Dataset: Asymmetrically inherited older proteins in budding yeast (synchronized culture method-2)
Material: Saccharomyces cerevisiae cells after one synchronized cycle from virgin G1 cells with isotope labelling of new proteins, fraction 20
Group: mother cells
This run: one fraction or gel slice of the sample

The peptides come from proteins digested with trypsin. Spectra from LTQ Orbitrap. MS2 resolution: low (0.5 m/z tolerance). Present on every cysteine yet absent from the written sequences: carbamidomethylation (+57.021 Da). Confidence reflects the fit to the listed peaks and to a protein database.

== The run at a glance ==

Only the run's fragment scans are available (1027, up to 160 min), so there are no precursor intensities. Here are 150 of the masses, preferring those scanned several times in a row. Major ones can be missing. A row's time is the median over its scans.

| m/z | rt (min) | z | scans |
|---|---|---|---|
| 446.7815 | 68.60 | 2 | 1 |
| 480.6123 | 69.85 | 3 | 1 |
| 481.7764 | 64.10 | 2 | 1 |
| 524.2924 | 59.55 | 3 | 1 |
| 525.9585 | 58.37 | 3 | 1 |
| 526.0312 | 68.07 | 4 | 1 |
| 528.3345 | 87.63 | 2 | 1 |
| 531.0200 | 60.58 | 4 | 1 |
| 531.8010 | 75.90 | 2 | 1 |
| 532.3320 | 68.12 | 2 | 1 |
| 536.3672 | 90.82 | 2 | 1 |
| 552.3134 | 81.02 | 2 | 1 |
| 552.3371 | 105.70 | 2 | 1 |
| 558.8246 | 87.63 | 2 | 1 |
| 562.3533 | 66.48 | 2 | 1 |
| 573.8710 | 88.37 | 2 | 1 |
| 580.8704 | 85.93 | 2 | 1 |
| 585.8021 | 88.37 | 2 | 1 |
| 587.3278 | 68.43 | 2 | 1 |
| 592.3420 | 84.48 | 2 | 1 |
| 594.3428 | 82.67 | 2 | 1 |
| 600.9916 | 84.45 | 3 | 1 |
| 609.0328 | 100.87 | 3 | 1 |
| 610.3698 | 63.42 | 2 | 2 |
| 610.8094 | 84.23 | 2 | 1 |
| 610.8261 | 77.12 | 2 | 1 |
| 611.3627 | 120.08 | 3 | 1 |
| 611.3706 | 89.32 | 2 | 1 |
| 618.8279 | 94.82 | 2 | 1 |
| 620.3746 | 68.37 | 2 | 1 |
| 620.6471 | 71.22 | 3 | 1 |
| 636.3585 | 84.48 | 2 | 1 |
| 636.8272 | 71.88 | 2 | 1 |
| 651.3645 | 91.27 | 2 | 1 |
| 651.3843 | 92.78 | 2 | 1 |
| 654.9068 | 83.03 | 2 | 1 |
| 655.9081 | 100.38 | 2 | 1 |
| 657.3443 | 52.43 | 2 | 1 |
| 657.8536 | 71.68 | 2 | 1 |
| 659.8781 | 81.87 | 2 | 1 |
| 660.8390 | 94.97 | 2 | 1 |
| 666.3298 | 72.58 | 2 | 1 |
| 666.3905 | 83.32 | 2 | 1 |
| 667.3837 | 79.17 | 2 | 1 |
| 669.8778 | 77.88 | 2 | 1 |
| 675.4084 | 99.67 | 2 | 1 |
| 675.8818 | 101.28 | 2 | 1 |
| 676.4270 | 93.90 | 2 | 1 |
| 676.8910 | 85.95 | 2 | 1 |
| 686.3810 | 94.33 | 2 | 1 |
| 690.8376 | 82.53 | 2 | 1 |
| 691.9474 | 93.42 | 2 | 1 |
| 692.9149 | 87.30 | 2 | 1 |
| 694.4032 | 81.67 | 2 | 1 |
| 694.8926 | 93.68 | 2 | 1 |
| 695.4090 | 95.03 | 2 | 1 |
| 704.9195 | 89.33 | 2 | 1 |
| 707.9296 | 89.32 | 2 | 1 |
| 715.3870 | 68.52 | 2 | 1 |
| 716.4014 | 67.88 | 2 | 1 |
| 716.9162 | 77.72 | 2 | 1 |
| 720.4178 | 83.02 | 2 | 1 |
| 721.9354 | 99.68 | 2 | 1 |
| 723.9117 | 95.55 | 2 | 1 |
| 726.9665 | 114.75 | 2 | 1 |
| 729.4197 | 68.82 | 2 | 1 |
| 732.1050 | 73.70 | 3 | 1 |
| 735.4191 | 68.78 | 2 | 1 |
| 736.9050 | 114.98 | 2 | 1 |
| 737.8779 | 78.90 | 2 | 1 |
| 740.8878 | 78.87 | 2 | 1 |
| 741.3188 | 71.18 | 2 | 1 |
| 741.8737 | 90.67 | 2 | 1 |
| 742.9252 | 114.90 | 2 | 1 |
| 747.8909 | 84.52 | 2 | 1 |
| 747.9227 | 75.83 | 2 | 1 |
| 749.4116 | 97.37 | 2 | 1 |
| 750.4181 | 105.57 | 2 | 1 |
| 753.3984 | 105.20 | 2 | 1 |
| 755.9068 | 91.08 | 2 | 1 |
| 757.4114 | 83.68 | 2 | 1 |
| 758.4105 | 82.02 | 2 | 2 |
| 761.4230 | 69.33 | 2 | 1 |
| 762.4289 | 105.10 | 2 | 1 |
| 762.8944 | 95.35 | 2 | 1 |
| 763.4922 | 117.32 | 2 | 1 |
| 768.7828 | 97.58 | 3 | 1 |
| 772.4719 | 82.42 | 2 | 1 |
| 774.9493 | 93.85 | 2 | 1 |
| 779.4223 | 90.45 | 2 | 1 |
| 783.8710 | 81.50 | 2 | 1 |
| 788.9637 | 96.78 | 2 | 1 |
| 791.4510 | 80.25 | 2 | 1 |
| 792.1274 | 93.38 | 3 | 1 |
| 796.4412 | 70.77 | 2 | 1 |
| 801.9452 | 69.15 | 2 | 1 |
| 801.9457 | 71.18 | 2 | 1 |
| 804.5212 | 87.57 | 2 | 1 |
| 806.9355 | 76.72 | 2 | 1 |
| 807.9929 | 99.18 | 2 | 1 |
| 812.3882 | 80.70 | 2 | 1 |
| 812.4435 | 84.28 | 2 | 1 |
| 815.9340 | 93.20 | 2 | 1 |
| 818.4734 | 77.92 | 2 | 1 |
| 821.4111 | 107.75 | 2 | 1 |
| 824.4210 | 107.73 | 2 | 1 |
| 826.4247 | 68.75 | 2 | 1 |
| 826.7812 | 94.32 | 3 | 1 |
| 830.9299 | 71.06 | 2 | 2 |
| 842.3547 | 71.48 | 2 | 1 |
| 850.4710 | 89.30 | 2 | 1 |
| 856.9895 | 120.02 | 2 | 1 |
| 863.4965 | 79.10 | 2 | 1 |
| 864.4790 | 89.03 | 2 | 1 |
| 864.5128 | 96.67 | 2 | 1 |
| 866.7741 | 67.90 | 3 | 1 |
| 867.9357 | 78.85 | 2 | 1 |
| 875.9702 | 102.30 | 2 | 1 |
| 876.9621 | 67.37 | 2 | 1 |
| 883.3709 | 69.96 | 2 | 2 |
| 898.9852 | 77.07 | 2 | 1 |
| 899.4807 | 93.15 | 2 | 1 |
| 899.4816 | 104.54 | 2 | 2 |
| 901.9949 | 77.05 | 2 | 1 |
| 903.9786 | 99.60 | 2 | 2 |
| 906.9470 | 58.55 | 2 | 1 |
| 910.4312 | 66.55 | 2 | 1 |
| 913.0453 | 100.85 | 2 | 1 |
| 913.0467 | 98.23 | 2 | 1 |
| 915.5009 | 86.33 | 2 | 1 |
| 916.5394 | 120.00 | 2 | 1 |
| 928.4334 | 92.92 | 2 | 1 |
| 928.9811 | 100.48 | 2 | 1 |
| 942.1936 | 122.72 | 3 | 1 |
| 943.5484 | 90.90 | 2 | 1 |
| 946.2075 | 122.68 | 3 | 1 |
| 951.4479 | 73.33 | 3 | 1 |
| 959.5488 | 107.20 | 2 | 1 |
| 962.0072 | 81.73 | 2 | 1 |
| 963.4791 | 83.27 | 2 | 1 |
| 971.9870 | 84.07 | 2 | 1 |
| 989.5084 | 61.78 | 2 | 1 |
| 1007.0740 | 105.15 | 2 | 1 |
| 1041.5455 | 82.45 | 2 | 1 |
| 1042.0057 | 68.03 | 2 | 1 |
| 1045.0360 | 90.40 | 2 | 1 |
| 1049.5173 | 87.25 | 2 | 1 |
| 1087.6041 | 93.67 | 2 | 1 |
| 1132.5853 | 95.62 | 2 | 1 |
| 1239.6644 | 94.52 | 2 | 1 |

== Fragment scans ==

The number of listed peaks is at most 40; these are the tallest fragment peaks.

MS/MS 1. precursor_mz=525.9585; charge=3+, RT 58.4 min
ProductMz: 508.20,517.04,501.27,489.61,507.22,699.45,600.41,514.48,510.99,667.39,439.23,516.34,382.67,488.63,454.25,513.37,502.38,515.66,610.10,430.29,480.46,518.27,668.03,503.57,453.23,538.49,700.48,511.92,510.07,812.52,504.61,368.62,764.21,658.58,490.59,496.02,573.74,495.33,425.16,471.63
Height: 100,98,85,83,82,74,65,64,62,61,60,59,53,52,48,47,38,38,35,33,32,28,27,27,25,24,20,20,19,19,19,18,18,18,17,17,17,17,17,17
Ion assignments:
382.67,b7(2+)
430.29,y4
439.23,b8(2+)
501.27,y5
502.38,y5+i
538.49,b10(2+)
573.74,b11(2+)
600.41,y6
610.10,y12(2+)
658.58,y13-H2O(2+)
667.39,y13(2+)
699.45,y7
700.48,y7+i
764.21,b7
812.52,y8
Likeliest peptide: NKDTAPHIVVATPGR, 99%
Protein: ATP-dependent RNA helicase SUB2 (SUB2, Q07478)

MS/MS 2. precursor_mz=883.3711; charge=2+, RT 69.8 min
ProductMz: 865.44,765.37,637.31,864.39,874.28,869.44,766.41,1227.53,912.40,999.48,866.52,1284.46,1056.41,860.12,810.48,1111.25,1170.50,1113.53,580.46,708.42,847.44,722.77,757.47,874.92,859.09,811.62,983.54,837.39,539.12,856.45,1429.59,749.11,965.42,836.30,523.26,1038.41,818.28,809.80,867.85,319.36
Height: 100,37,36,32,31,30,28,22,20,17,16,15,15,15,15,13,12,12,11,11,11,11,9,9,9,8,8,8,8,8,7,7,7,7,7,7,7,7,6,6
Ion assignments:
319.36,y3
523.26,y5
539.12,b5
580.46,y6
637.31,y7
708.42,y8
722.77,y17(2+)
757.47,y18-H2O(2+)
765.37,y9
809.80,y19(2+)
836.30,b10-H2O
874.28,precursor-H2O(2+)
912.40,y10
983.54,b11-H2O
999.48,y11
1038.41,y12-H2O
1056.41,y12
1113.53,y13
1170.50,y14
1227.53,y15
1284.46,y16
1429.59,b17-H2O
Likeliest peptide: FSSCGGGGGSFGAGGGFGSR, 99%
Protein: Keratin, type II cytoskeletal 1 (KRT1, P04264, Homo sapiens) (or a close relative), a common contaminant

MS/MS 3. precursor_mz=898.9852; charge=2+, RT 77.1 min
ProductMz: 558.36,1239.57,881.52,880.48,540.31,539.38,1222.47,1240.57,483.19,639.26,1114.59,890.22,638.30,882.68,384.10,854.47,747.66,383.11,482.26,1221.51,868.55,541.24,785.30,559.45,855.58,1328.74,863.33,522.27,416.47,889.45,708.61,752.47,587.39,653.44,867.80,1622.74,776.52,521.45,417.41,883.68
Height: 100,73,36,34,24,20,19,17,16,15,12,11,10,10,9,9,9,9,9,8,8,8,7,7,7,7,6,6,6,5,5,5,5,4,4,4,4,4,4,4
Ion assignments:
540.31,y5-H2O
558.36,y5
559.45,y5+i
653.44,y6-H2O
752.47,b7-H2O
785.30,y7
890.22,precursor-H2O(2+)
1114.59,y10
1221.51,b11-H2O
1222.47,b11-NH3
1239.57,b11
1240.57,b11+i
1328.74,y12
1622.74,b15
Likeliest peptide: NQIITLSNQNIPNTAR, 90%
Protein: Putative methyltransferase YGR283C (YGR283C, P53336)

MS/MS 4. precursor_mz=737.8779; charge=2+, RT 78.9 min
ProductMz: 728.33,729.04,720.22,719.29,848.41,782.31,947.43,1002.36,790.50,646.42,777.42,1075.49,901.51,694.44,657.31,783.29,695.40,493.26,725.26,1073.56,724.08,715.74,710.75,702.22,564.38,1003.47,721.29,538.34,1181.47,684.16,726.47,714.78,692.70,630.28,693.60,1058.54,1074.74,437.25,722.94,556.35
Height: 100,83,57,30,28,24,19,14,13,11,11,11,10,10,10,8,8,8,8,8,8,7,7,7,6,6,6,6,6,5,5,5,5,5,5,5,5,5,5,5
Ion assignments:
538.34,y9(2+)
630.28,y11(2+)
646.42,y5
729.04,precursor-H2O(2+)
777.42,y6
848.41,y7
947.43,y8
1058.54,y9-NH3
1075.49,y9
1181.47,b11
Likeliest peptide: TNALQVAMSQHFK, 99%
Protein: Coatomer subunit alpha (COP1, P53622)

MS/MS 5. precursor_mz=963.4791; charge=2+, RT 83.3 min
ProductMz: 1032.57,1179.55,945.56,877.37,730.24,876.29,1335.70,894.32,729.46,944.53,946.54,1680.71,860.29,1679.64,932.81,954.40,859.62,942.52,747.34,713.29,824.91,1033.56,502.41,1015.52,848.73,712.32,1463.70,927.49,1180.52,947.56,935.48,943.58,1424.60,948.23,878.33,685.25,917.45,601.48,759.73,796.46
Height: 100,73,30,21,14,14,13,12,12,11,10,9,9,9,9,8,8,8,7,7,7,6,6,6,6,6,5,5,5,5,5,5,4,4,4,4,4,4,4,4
Ion assignments:
502.41,y4
601.48,y5
729.46,b7-H2O
730.24,b7-NH3
747.34,b7
796.46,y14(2+)
824.91,y15(2+)
876.29,b8-H2O
877.37,b8-NH3
894.32,b8
917.45,y8-H2O
935.48,y8
954.40,precursor-H2O(2+)
1015.52,y9-NH3
1032.57,y9
1033.56,y9+i
1179.55,y10
1180.52,y10+i
1335.70,y12
1424.60,b13
1463.70,y13
Likeliest peptide: YNGQQGVFPGNYVQLNK, 99%
Protein: Reduced viability upon starvation protein 167 (RVS167, P39743)

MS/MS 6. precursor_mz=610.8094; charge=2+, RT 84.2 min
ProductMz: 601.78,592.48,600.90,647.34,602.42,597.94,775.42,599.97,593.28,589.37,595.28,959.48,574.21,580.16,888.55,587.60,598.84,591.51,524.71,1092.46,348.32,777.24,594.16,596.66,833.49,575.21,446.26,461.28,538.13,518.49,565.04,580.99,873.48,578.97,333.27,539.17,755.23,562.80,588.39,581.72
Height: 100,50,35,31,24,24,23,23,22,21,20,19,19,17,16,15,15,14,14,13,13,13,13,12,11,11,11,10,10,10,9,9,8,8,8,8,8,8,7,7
Ion assignments:
333.27,b3
348.32,y3
446.26,b4
461.28,y4
574.21,b5
601.78,precursor-H2O(2+)
647.34,y5
775.42,y6
873.48,b7
888.55,y7
959.48,y8
Likeliest peptide: CTALQWLNSK, 99%
Protein: Leucine aminopeptidase 2 (LAP2, Q10740)

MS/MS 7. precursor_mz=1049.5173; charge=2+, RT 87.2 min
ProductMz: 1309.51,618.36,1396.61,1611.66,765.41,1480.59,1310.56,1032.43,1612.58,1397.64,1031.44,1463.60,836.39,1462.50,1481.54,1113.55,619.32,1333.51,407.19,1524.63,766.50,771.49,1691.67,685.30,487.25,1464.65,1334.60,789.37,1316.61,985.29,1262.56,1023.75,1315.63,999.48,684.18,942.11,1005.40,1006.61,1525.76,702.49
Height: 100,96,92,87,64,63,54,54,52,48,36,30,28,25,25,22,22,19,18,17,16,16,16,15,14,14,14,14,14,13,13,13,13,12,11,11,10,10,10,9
Ion assignments:
407.19,y3
487.25,b5
618.36,y5
619.32,y5+i
684.18,b7-H2O
685.30,b7-NH3
702.49,b7
765.41,y6
766.50,y6+i
771.49,b8-H2O
789.37,b8
836.39,y7
942.11,y17(2+)
985.29,b10
999.48,y8
1113.55,y9
1262.56,b12
1309.51,y11
1310.56,y11+i
1315.63,b13-H2O
1316.61,b13-NH3
1333.51,b13
1334.60,b13+i
1396.61,y12
1397.64,y12+i
1462.50,b14-H2O
1463.60,b14-NH3
1464.65,b14-NH3+i
1480.59,b14
1481.54,b14+i
1524.63,y13
1525.76,y13+i
1611.66,y14
1612.58,y14+i
1691.67,b16
Likeliest peptide: TNSAISQSPVNYAFPNPYK, 99%
Protein: COPII coat assembly protein SEC16 (SEC16, P48415)

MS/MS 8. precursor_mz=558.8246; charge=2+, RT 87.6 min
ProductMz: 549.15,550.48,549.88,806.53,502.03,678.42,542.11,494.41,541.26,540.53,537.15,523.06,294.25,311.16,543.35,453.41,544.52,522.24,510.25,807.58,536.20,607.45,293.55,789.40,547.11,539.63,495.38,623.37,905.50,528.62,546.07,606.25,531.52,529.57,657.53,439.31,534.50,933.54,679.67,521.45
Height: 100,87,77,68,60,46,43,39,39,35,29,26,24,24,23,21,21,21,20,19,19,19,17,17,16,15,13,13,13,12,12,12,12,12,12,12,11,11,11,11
Ion assignments:
294.25,y2
311.16,b3
439.31,b4
453.41,y8(2+)
494.41,y4
495.38,y4+i
502.03,y9(2+)
510.25,b5
549.88,precursor-H2O(2+)
607.45,y5
623.37,b6
678.42,y6
806.53,y7
807.58,y7+i
905.50,y8
Likeliest peptide: NPVQAISLFK, 99%
Protein: Heme A synthase COX15 (COX15, P40086)

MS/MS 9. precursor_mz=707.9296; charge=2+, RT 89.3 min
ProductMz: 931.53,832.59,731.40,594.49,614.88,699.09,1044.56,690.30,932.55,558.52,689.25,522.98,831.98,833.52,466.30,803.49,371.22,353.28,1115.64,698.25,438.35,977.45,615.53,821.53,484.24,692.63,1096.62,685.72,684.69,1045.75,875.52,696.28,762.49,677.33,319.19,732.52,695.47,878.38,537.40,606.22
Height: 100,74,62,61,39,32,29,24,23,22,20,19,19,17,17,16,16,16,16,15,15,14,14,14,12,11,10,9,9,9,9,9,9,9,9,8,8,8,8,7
Ion assignments:
353.28,b4-H2O
371.22,b4
438.35,y4
466.30,b5-H2O or y9(2+)
484.24,b5
522.98,y10(2+)
537.40,y5
558.52,y11(2+)
594.49,y6
614.88,y12(2+)
699.09,precursor-H2O(2+)
731.40,y7
732.52,y7+i
803.49,b8-H2O
821.53,b8
832.59,y8
833.52,y8+i
878.38,b9
931.53,y9
932.55,y9+i
977.45,b10
1044.56,y10
1045.75,y10+i
1115.64,y11
Likeliest peptide: SVIAIVTHGVLSGR(+6), 99%
Protein: Ribose-phosphate pyrophosphokinase 3 (PRS3, P38689)

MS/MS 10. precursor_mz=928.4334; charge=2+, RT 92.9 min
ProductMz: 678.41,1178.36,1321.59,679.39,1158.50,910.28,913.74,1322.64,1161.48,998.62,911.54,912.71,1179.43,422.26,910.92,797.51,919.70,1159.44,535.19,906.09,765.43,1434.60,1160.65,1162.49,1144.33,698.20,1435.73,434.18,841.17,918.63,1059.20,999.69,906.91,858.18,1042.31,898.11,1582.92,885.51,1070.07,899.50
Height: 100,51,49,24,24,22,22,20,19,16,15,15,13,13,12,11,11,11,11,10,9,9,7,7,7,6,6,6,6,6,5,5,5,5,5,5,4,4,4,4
Ion assignments:
422.26,b3 or y4-H2O
535.19,b4
698.20,b5
797.51,y7
841.17,b6-NH3
858.18,b6
911.54,y8
919.70,precursor-H2O(2+)
998.62,y9
999.69,y9+i
1042.31,b8-NH3
1059.20,b8
1158.50,y10
1159.44,y10+i
1321.59,y11
1322.64,y11+i
1434.60,y12
1435.73,y12+i
Likeliest peptide: NCFIYCSNLPFSTAR(+6), 90%
Protein: Serine/arginine (SR)-type shuttling mRNA binding protein GBP2 (GBP2, P25555)

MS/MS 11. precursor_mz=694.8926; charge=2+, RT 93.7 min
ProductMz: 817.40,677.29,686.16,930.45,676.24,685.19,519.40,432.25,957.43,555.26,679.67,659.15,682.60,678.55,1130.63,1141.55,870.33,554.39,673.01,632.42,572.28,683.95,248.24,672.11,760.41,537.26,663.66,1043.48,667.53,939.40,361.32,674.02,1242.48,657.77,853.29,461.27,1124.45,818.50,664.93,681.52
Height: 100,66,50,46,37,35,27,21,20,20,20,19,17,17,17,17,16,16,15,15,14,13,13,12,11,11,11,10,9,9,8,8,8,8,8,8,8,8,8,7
Ion assignments:
248.24,y2
361.32,y3
432.25,y4
519.40,y5
554.39,b6-H2O
555.26,b6-NH3
572.28,b6
632.42,y6
686.16,precursor-H2O(2+)
760.41,y7
817.40,y8
818.50,y8+i
853.29,b9-NH3
870.33,b9
930.45,y9
939.40,b10-H2O
957.43,b10
1043.48,y10
1124.45,b12-NH3
1130.63,y11
1141.55,b12
1242.48,b13
Likeliest peptide: NGSSLLGQISAITK, 99%
Protein: rRNA biogenesis protein RRP5 (RRP5, Q05022)

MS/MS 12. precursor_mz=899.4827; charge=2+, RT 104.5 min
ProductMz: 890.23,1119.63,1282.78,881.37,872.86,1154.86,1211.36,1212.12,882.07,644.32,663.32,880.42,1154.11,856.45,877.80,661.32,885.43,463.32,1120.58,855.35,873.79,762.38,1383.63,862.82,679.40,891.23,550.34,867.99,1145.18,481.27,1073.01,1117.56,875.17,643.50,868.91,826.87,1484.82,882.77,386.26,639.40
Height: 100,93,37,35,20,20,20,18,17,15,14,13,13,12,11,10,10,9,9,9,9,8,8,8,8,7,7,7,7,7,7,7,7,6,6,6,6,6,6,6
Ion assignments:
550.34,y4
661.32,b6-H2O
663.32,y5
679.40,b6
762.38,y6
890.23,precursor-H2O(2+)
1117.56,b10-H2O
1119.63,y9
1120.58,y9+i
1282.78,y10
1383.63,y11
1484.82,y12
Likeliest peptide: QGQTTYPFLVLQFQK, 99%
Protein: FACT complex subunit POB3 (POB3, Q04636)

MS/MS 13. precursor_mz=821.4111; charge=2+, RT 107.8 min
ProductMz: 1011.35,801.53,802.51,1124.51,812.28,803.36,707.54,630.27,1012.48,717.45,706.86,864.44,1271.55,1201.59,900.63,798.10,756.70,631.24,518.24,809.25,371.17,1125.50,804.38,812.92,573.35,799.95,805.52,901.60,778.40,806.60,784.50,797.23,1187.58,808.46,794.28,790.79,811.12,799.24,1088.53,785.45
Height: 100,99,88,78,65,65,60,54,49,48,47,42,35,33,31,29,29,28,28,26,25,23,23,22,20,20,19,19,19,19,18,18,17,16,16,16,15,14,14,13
Ion assignments:
371.17,b3
518.24,b4
573.35,y6
630.27,y7
717.45,y8
778.40,b6
812.28,precursor-H2O(2+)
864.44,y9
1011.35,y10
1124.51,y11
1125.50,y11+i
1271.55,y12
Likeliest peptide: CPLFIFFSGPQGSGK, 99%
Protein: Probable ATP-dependent kinase TDA10 (TDA10, P42938)

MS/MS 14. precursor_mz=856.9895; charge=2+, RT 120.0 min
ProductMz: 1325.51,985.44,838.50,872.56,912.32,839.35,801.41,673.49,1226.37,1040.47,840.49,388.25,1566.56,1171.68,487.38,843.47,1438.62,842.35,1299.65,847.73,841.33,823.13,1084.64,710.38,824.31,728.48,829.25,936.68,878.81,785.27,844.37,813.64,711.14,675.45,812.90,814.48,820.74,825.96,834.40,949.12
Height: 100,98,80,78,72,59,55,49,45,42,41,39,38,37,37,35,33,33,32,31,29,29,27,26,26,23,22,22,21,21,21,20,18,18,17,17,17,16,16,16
Ion assignments:
388.25,y3
487.38,y4
673.49,y5
710.38,b7-H2O
728.48,b7
801.41,y6
847.73,precursor-H2O(2+)
872.56,y7
912.32,b9
985.44,y8
1040.47,b10
1084.64,y9
1171.68,y10
1226.37,b11
1299.65,y11
1325.51,b12
1438.62,b13
1566.56,b14
Likeliest peptide: TNVVQSVLAQWVLQK, 99%
Protein: Phosphatidylinositol-3-phosphatase SAC1 (SAC1, P32368)

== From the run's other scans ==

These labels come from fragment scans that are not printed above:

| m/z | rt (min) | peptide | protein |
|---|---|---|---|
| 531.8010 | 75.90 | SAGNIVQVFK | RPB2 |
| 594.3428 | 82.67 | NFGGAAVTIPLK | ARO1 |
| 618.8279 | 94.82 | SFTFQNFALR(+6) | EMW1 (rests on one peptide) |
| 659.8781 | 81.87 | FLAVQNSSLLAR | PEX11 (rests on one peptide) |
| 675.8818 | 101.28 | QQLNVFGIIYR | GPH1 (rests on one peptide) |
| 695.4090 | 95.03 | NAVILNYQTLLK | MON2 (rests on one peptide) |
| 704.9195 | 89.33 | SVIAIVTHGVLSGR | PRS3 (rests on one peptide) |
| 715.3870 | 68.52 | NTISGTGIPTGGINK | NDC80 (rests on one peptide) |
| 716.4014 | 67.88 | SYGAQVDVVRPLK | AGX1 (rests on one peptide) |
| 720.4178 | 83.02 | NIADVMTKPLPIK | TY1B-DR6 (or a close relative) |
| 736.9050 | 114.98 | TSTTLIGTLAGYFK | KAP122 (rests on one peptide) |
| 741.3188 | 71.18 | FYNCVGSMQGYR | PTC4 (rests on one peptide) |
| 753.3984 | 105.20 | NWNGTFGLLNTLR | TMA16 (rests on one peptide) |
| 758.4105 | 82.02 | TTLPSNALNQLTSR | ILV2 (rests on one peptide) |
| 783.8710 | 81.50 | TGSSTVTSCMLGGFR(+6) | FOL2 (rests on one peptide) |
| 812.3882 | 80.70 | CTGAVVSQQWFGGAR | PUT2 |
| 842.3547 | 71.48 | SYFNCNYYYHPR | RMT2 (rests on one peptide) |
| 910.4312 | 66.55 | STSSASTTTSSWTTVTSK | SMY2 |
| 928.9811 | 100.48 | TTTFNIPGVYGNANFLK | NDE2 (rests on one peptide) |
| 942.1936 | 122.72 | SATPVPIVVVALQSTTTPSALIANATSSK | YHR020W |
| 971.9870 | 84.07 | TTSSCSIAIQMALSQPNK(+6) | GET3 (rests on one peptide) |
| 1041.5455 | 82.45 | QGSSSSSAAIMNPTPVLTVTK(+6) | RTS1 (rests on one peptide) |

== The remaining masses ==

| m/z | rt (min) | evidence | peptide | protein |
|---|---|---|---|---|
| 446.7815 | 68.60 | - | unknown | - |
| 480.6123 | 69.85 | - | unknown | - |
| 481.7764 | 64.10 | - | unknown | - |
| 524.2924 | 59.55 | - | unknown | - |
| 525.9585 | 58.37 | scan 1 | NKDTAPHIVVATPGR | SUB2 |
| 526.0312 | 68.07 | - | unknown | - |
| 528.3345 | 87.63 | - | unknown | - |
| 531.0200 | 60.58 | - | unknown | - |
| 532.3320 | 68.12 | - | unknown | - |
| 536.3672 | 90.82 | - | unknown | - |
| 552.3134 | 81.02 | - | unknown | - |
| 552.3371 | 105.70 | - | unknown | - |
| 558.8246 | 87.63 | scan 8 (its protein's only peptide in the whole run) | NPVQAISLFK | COX15 (rests on one peptide) |
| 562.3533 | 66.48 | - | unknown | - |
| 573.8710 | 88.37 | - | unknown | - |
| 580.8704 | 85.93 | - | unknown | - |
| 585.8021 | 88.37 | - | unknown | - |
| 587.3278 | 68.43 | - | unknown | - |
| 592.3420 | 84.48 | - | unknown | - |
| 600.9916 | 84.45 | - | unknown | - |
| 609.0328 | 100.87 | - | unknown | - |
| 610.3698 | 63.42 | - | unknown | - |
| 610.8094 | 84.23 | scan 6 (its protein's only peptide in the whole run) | CTALQWLNSK | LAP2 (rests on one peptide) |
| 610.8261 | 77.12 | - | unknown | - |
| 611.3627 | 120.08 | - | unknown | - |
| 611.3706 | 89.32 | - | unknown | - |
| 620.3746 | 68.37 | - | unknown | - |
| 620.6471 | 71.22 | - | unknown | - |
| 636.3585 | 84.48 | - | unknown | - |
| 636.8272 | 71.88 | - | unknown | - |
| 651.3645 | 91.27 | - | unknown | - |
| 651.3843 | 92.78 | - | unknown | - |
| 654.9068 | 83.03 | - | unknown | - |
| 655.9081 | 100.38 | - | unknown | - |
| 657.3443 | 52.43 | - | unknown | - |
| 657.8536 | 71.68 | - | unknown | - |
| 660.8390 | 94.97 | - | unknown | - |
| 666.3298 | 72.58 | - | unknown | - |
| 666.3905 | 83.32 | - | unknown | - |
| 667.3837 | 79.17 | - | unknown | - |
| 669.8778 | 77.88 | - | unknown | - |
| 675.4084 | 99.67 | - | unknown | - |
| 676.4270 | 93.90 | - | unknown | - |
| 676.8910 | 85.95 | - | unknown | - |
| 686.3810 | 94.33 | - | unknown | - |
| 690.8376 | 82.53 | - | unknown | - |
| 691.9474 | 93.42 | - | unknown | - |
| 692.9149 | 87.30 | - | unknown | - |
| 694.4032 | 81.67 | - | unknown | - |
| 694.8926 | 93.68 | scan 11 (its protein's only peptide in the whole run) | NGSSLLGQISAITK | RRP5 (rests on one peptide) |
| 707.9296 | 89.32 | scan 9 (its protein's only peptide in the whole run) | SVIAIVTHGVLSGR(+6) | PRS3 (rests on one peptide) |
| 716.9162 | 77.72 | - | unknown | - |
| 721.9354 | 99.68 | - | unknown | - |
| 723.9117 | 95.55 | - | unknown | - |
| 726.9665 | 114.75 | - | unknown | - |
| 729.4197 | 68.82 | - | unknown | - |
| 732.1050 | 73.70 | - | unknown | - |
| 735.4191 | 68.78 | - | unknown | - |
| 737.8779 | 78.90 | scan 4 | TNALQVAMSQHFK | COP1 |
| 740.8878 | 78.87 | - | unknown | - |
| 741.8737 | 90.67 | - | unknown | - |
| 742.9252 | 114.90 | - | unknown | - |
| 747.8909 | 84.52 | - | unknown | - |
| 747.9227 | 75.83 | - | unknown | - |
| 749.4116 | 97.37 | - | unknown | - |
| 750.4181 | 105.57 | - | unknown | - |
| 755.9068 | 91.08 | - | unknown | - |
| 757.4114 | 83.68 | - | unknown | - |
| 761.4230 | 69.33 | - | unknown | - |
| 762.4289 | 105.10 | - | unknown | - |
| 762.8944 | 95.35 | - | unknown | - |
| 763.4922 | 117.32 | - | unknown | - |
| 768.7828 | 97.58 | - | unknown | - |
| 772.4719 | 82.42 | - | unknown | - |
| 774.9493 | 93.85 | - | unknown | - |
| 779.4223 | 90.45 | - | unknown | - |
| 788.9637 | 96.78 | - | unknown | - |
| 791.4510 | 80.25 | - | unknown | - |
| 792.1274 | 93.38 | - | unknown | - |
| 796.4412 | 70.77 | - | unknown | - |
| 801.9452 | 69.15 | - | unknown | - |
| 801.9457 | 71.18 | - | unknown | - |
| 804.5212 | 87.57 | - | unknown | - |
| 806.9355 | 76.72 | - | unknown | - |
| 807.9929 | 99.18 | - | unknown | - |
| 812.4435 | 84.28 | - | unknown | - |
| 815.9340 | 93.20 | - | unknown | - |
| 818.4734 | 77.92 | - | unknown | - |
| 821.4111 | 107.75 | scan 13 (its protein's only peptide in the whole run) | CPLFIFFSGPQGSGK | TDA10 (rests on one peptide) |
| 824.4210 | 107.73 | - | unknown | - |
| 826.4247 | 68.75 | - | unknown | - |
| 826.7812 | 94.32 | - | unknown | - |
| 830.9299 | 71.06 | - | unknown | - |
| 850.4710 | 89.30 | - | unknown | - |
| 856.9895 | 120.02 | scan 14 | TNVVQSVLAQWVLQK | SAC1 |
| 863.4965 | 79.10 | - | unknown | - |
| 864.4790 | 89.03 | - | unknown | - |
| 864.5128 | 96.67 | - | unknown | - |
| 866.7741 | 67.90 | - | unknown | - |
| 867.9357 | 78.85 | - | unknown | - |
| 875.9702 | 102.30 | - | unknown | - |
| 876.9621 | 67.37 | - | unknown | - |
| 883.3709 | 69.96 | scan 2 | FSSCGGGGGSFGAGGGFGSR | KRT1 of Homo sapiens (or a close relative), a contaminant |
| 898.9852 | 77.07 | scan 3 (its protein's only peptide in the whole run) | NQIITLSNQNIPNTAR | YGR283C (rests on one peptide) |
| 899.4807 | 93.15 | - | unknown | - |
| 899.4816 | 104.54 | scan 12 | QGQTTYPFLVLQFQK | POB3 |
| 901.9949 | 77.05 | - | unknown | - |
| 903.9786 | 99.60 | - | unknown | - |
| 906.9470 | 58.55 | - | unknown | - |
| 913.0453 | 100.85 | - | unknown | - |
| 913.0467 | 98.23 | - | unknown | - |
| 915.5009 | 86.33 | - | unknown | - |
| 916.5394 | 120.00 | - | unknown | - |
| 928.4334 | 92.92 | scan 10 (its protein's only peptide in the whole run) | NCFIYCSNLPFSTAR(+6) | GBP2 (rests on one peptide) |
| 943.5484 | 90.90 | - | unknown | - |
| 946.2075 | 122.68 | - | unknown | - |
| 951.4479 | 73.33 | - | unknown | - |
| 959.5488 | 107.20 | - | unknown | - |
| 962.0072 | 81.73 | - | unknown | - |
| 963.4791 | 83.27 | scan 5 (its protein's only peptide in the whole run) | YNGQQGVFPGNYVQLNK | RVS167 (rests on one peptide) |
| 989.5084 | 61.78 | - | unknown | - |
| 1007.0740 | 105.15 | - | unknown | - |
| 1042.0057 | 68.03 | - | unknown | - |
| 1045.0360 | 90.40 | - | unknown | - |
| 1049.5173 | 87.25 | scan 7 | TNSAISQSPVNYAFPNPYK | SEC16 |
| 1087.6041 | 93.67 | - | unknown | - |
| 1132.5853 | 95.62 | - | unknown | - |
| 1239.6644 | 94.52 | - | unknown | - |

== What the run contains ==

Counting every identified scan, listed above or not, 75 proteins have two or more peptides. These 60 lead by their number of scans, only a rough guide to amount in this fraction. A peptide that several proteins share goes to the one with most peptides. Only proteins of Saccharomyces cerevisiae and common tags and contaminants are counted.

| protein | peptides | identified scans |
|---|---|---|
| Pyruvate decarboxylase isozyme 1 (PDC1, P06169) | 4 | 9 |
| Fatty acid synthase subunit beta (FAS1, P07149) | 5 | 7 |
| Large ribosomal subunit protein uL11A (RPL12A, P0CX53) | 2 | 7 |
| Keratin, type II cytoskeletal 1 (KRT1, P04264, Homo sapiens), a common contaminant | 5 | 6 |
| Large ribosomal subunit protein uL4A (RPL4A, P10664) | 4 | 6 |
| Non-selective voltage-gated ion channel 1 (POR1, P04840) | 3 | 6 |
| Polyadenylate-binding protein, cytoplasmic and nuclear (PAB1, P04147) | 4 | 5 |
| Fructose-bisphosphate aldolase (FBA1, P14540) | 3 | 5 |
| Pyruvate kinase 1 (CDC19, P00549) | 4 | 4 |
| Malate dehydrogenase, mitochondrial (MDH1, P17505) | 4 | 4 |
| Nucleoporin NUP2 (NUP2, P32499) | 4 | 4 |
| Transcriptional modulator WTM1 (WTM1, Q12363) | 3 | 4 |
| Eukaryotic translation initiation factor 3 subunit A (RPG1, P38249) | 2 | 4 |
| Acetyl-CoA acetyltransferase (ERG10, P41338) | 2 | 4 |
| WW domain-containing protein WWM1 (WWM1, P43582) | 2 | 4 |
| Small ribosomal subunit protein uS17A (RPS11A, P0CX47) | 3 | 3 |
| Phosphatidylinositol-3-phosphatase SAC1 (SAC1, P32368) | 3 | 3 |
| Cysteine--tRNA ligase (YNL247W, P53852) | 3 | 3 |
| Protein transport protein SEC23 (SEC23, P15303) | 3 | 3 |
| Isoleucine--tRNA ligase, cytoplasmic (ILS1, P09436) | 3 | 3 |
| Protein SCP160 (SCP160, P06105) | 3 | 3 |
| Elongation factor 1-alpha (TEF1, P02994) | 2 | 3 |
| Pentafunctional AROM polypeptide (ARO1, P08566) | 2 | 3 |
| Coatomer subunit alpha (COP1, P53622) | 2 | 3 |
| ATP-dependent RNA helicase SUB2 (SUB2, Q07478) | 2 | 3 |
| Nicotinate phosphoribosyltransferase (NPT1, P39683) | 2 | 3 |
| Protein ARG5,6, mitochondrial (ARG5,6, Q01217) | 2 | 3 |
| Glyceraldehyde-3-phosphate dehydrogenase 2 (TDH2, P00358) (or a close relative) | 2 | 3 |
| Aspartokinase (HOM3, P10869) | 2 | 3 |
| FACT complex subunit POB3 (POB3, Q04636) | 2 | 3 |
| Small ribosomal subunit protein uS4B (RPS9B, P05755) (or a close relative) | 2 | 3 |
| Large ribosomal subunit protein uL29A (RPL35A, P0CX84) | 2 | 3 |
| Inositol hexakisphosphate and diphosphoinositol-pentakisphosphate kinase (VIP1, Q06685) | 2 | 3 |
| Acetyl-CoA carboxylase (ACC1, Q00955) | 2 | 2 |
| Histone H4 (HHF1, P02309) | 2 | 2 |
| Nucleoside diphosphate kinase (YNK1, P36010) | 2 | 2 |
| COPII coat assembly protein SEC16 (SEC16, P48415) | 2 | 2 |
| S-formylglutathione hydrolase (YJL068C, P40363) | 2 | 2 |
| Protein SMY2 (SMY2, P32909) | 2 | 2 |
| Ubiquitin carboxyl-terminal hydrolase 6 (UBP6, P43593) | 2 | 2 |
| Transposon Ty1-DR6 Gag-Pol polyprotein (TY1B-DR6, P0C2I3) (or a close relative) | 2 | 2 |
| Large ribosomal subunit protein uL1A (RPL1A, P0CX43) | 2 | 2 |
| Large ribosomal subunit protein eL8B (RPL8B, P29453) (or a close relative) | 2 | 2 |
| Fumarate hydratase, mitochondrial (FUM1, P08417) | 2 | 2 |
| 5-aminolevulinate synthase, mitochondrial (HEM1, P09950) | 2 | 2 |
| RuvB-like protein 2 (RVB2, Q12464) | 2 | 2 |
| Tricalbin-3 (TCB3, Q03640) | 2 | 2 |
| NET1-associated nuclear protein 1 (NAN1, Q02931) | 2 | 2 |
| D-arabinono-1,4-lactone oxidase (ALO1, P54783) | 2 | 2 |
| Nucleoporin NSP1 (NSP1, P14907) | 2 | 2 |
| Phosphoglycerate mutase 1 (GPM1, P00950) | 2 | 2 |
| Large ribosomal subunit protein uL24B (RPL26B, P53221) | 2 | 2 |
| DNA-directed RNA polymerase II subunit RPB2 (RPB2, P08518) | 2 | 2 |
| Catabolic L-serine/threonine dehydratase (CHA1, P25379) | 2 | 2 |
| Tryptophan synthase (TRP5, P00931) | 2 | 2 |
| Putative proline--tRNA ligase YHR020W (YHR020W, P38708) | 2 | 2 |
| Mitochondrial oxaloacetate transport protein (OAC1, P32332) | 2 | 2 |
| Large ribosomal subunit protein eL36B (RPL36B, O14455) (or a close relative) | 2 | 2 |
| Asparagine--tRNA ligase, cytoplasmic (DED81, P38707) | 2 | 2 |
| Aconitate hydratase, mitochondrial (ACO1, P19414) | 2 | 2 |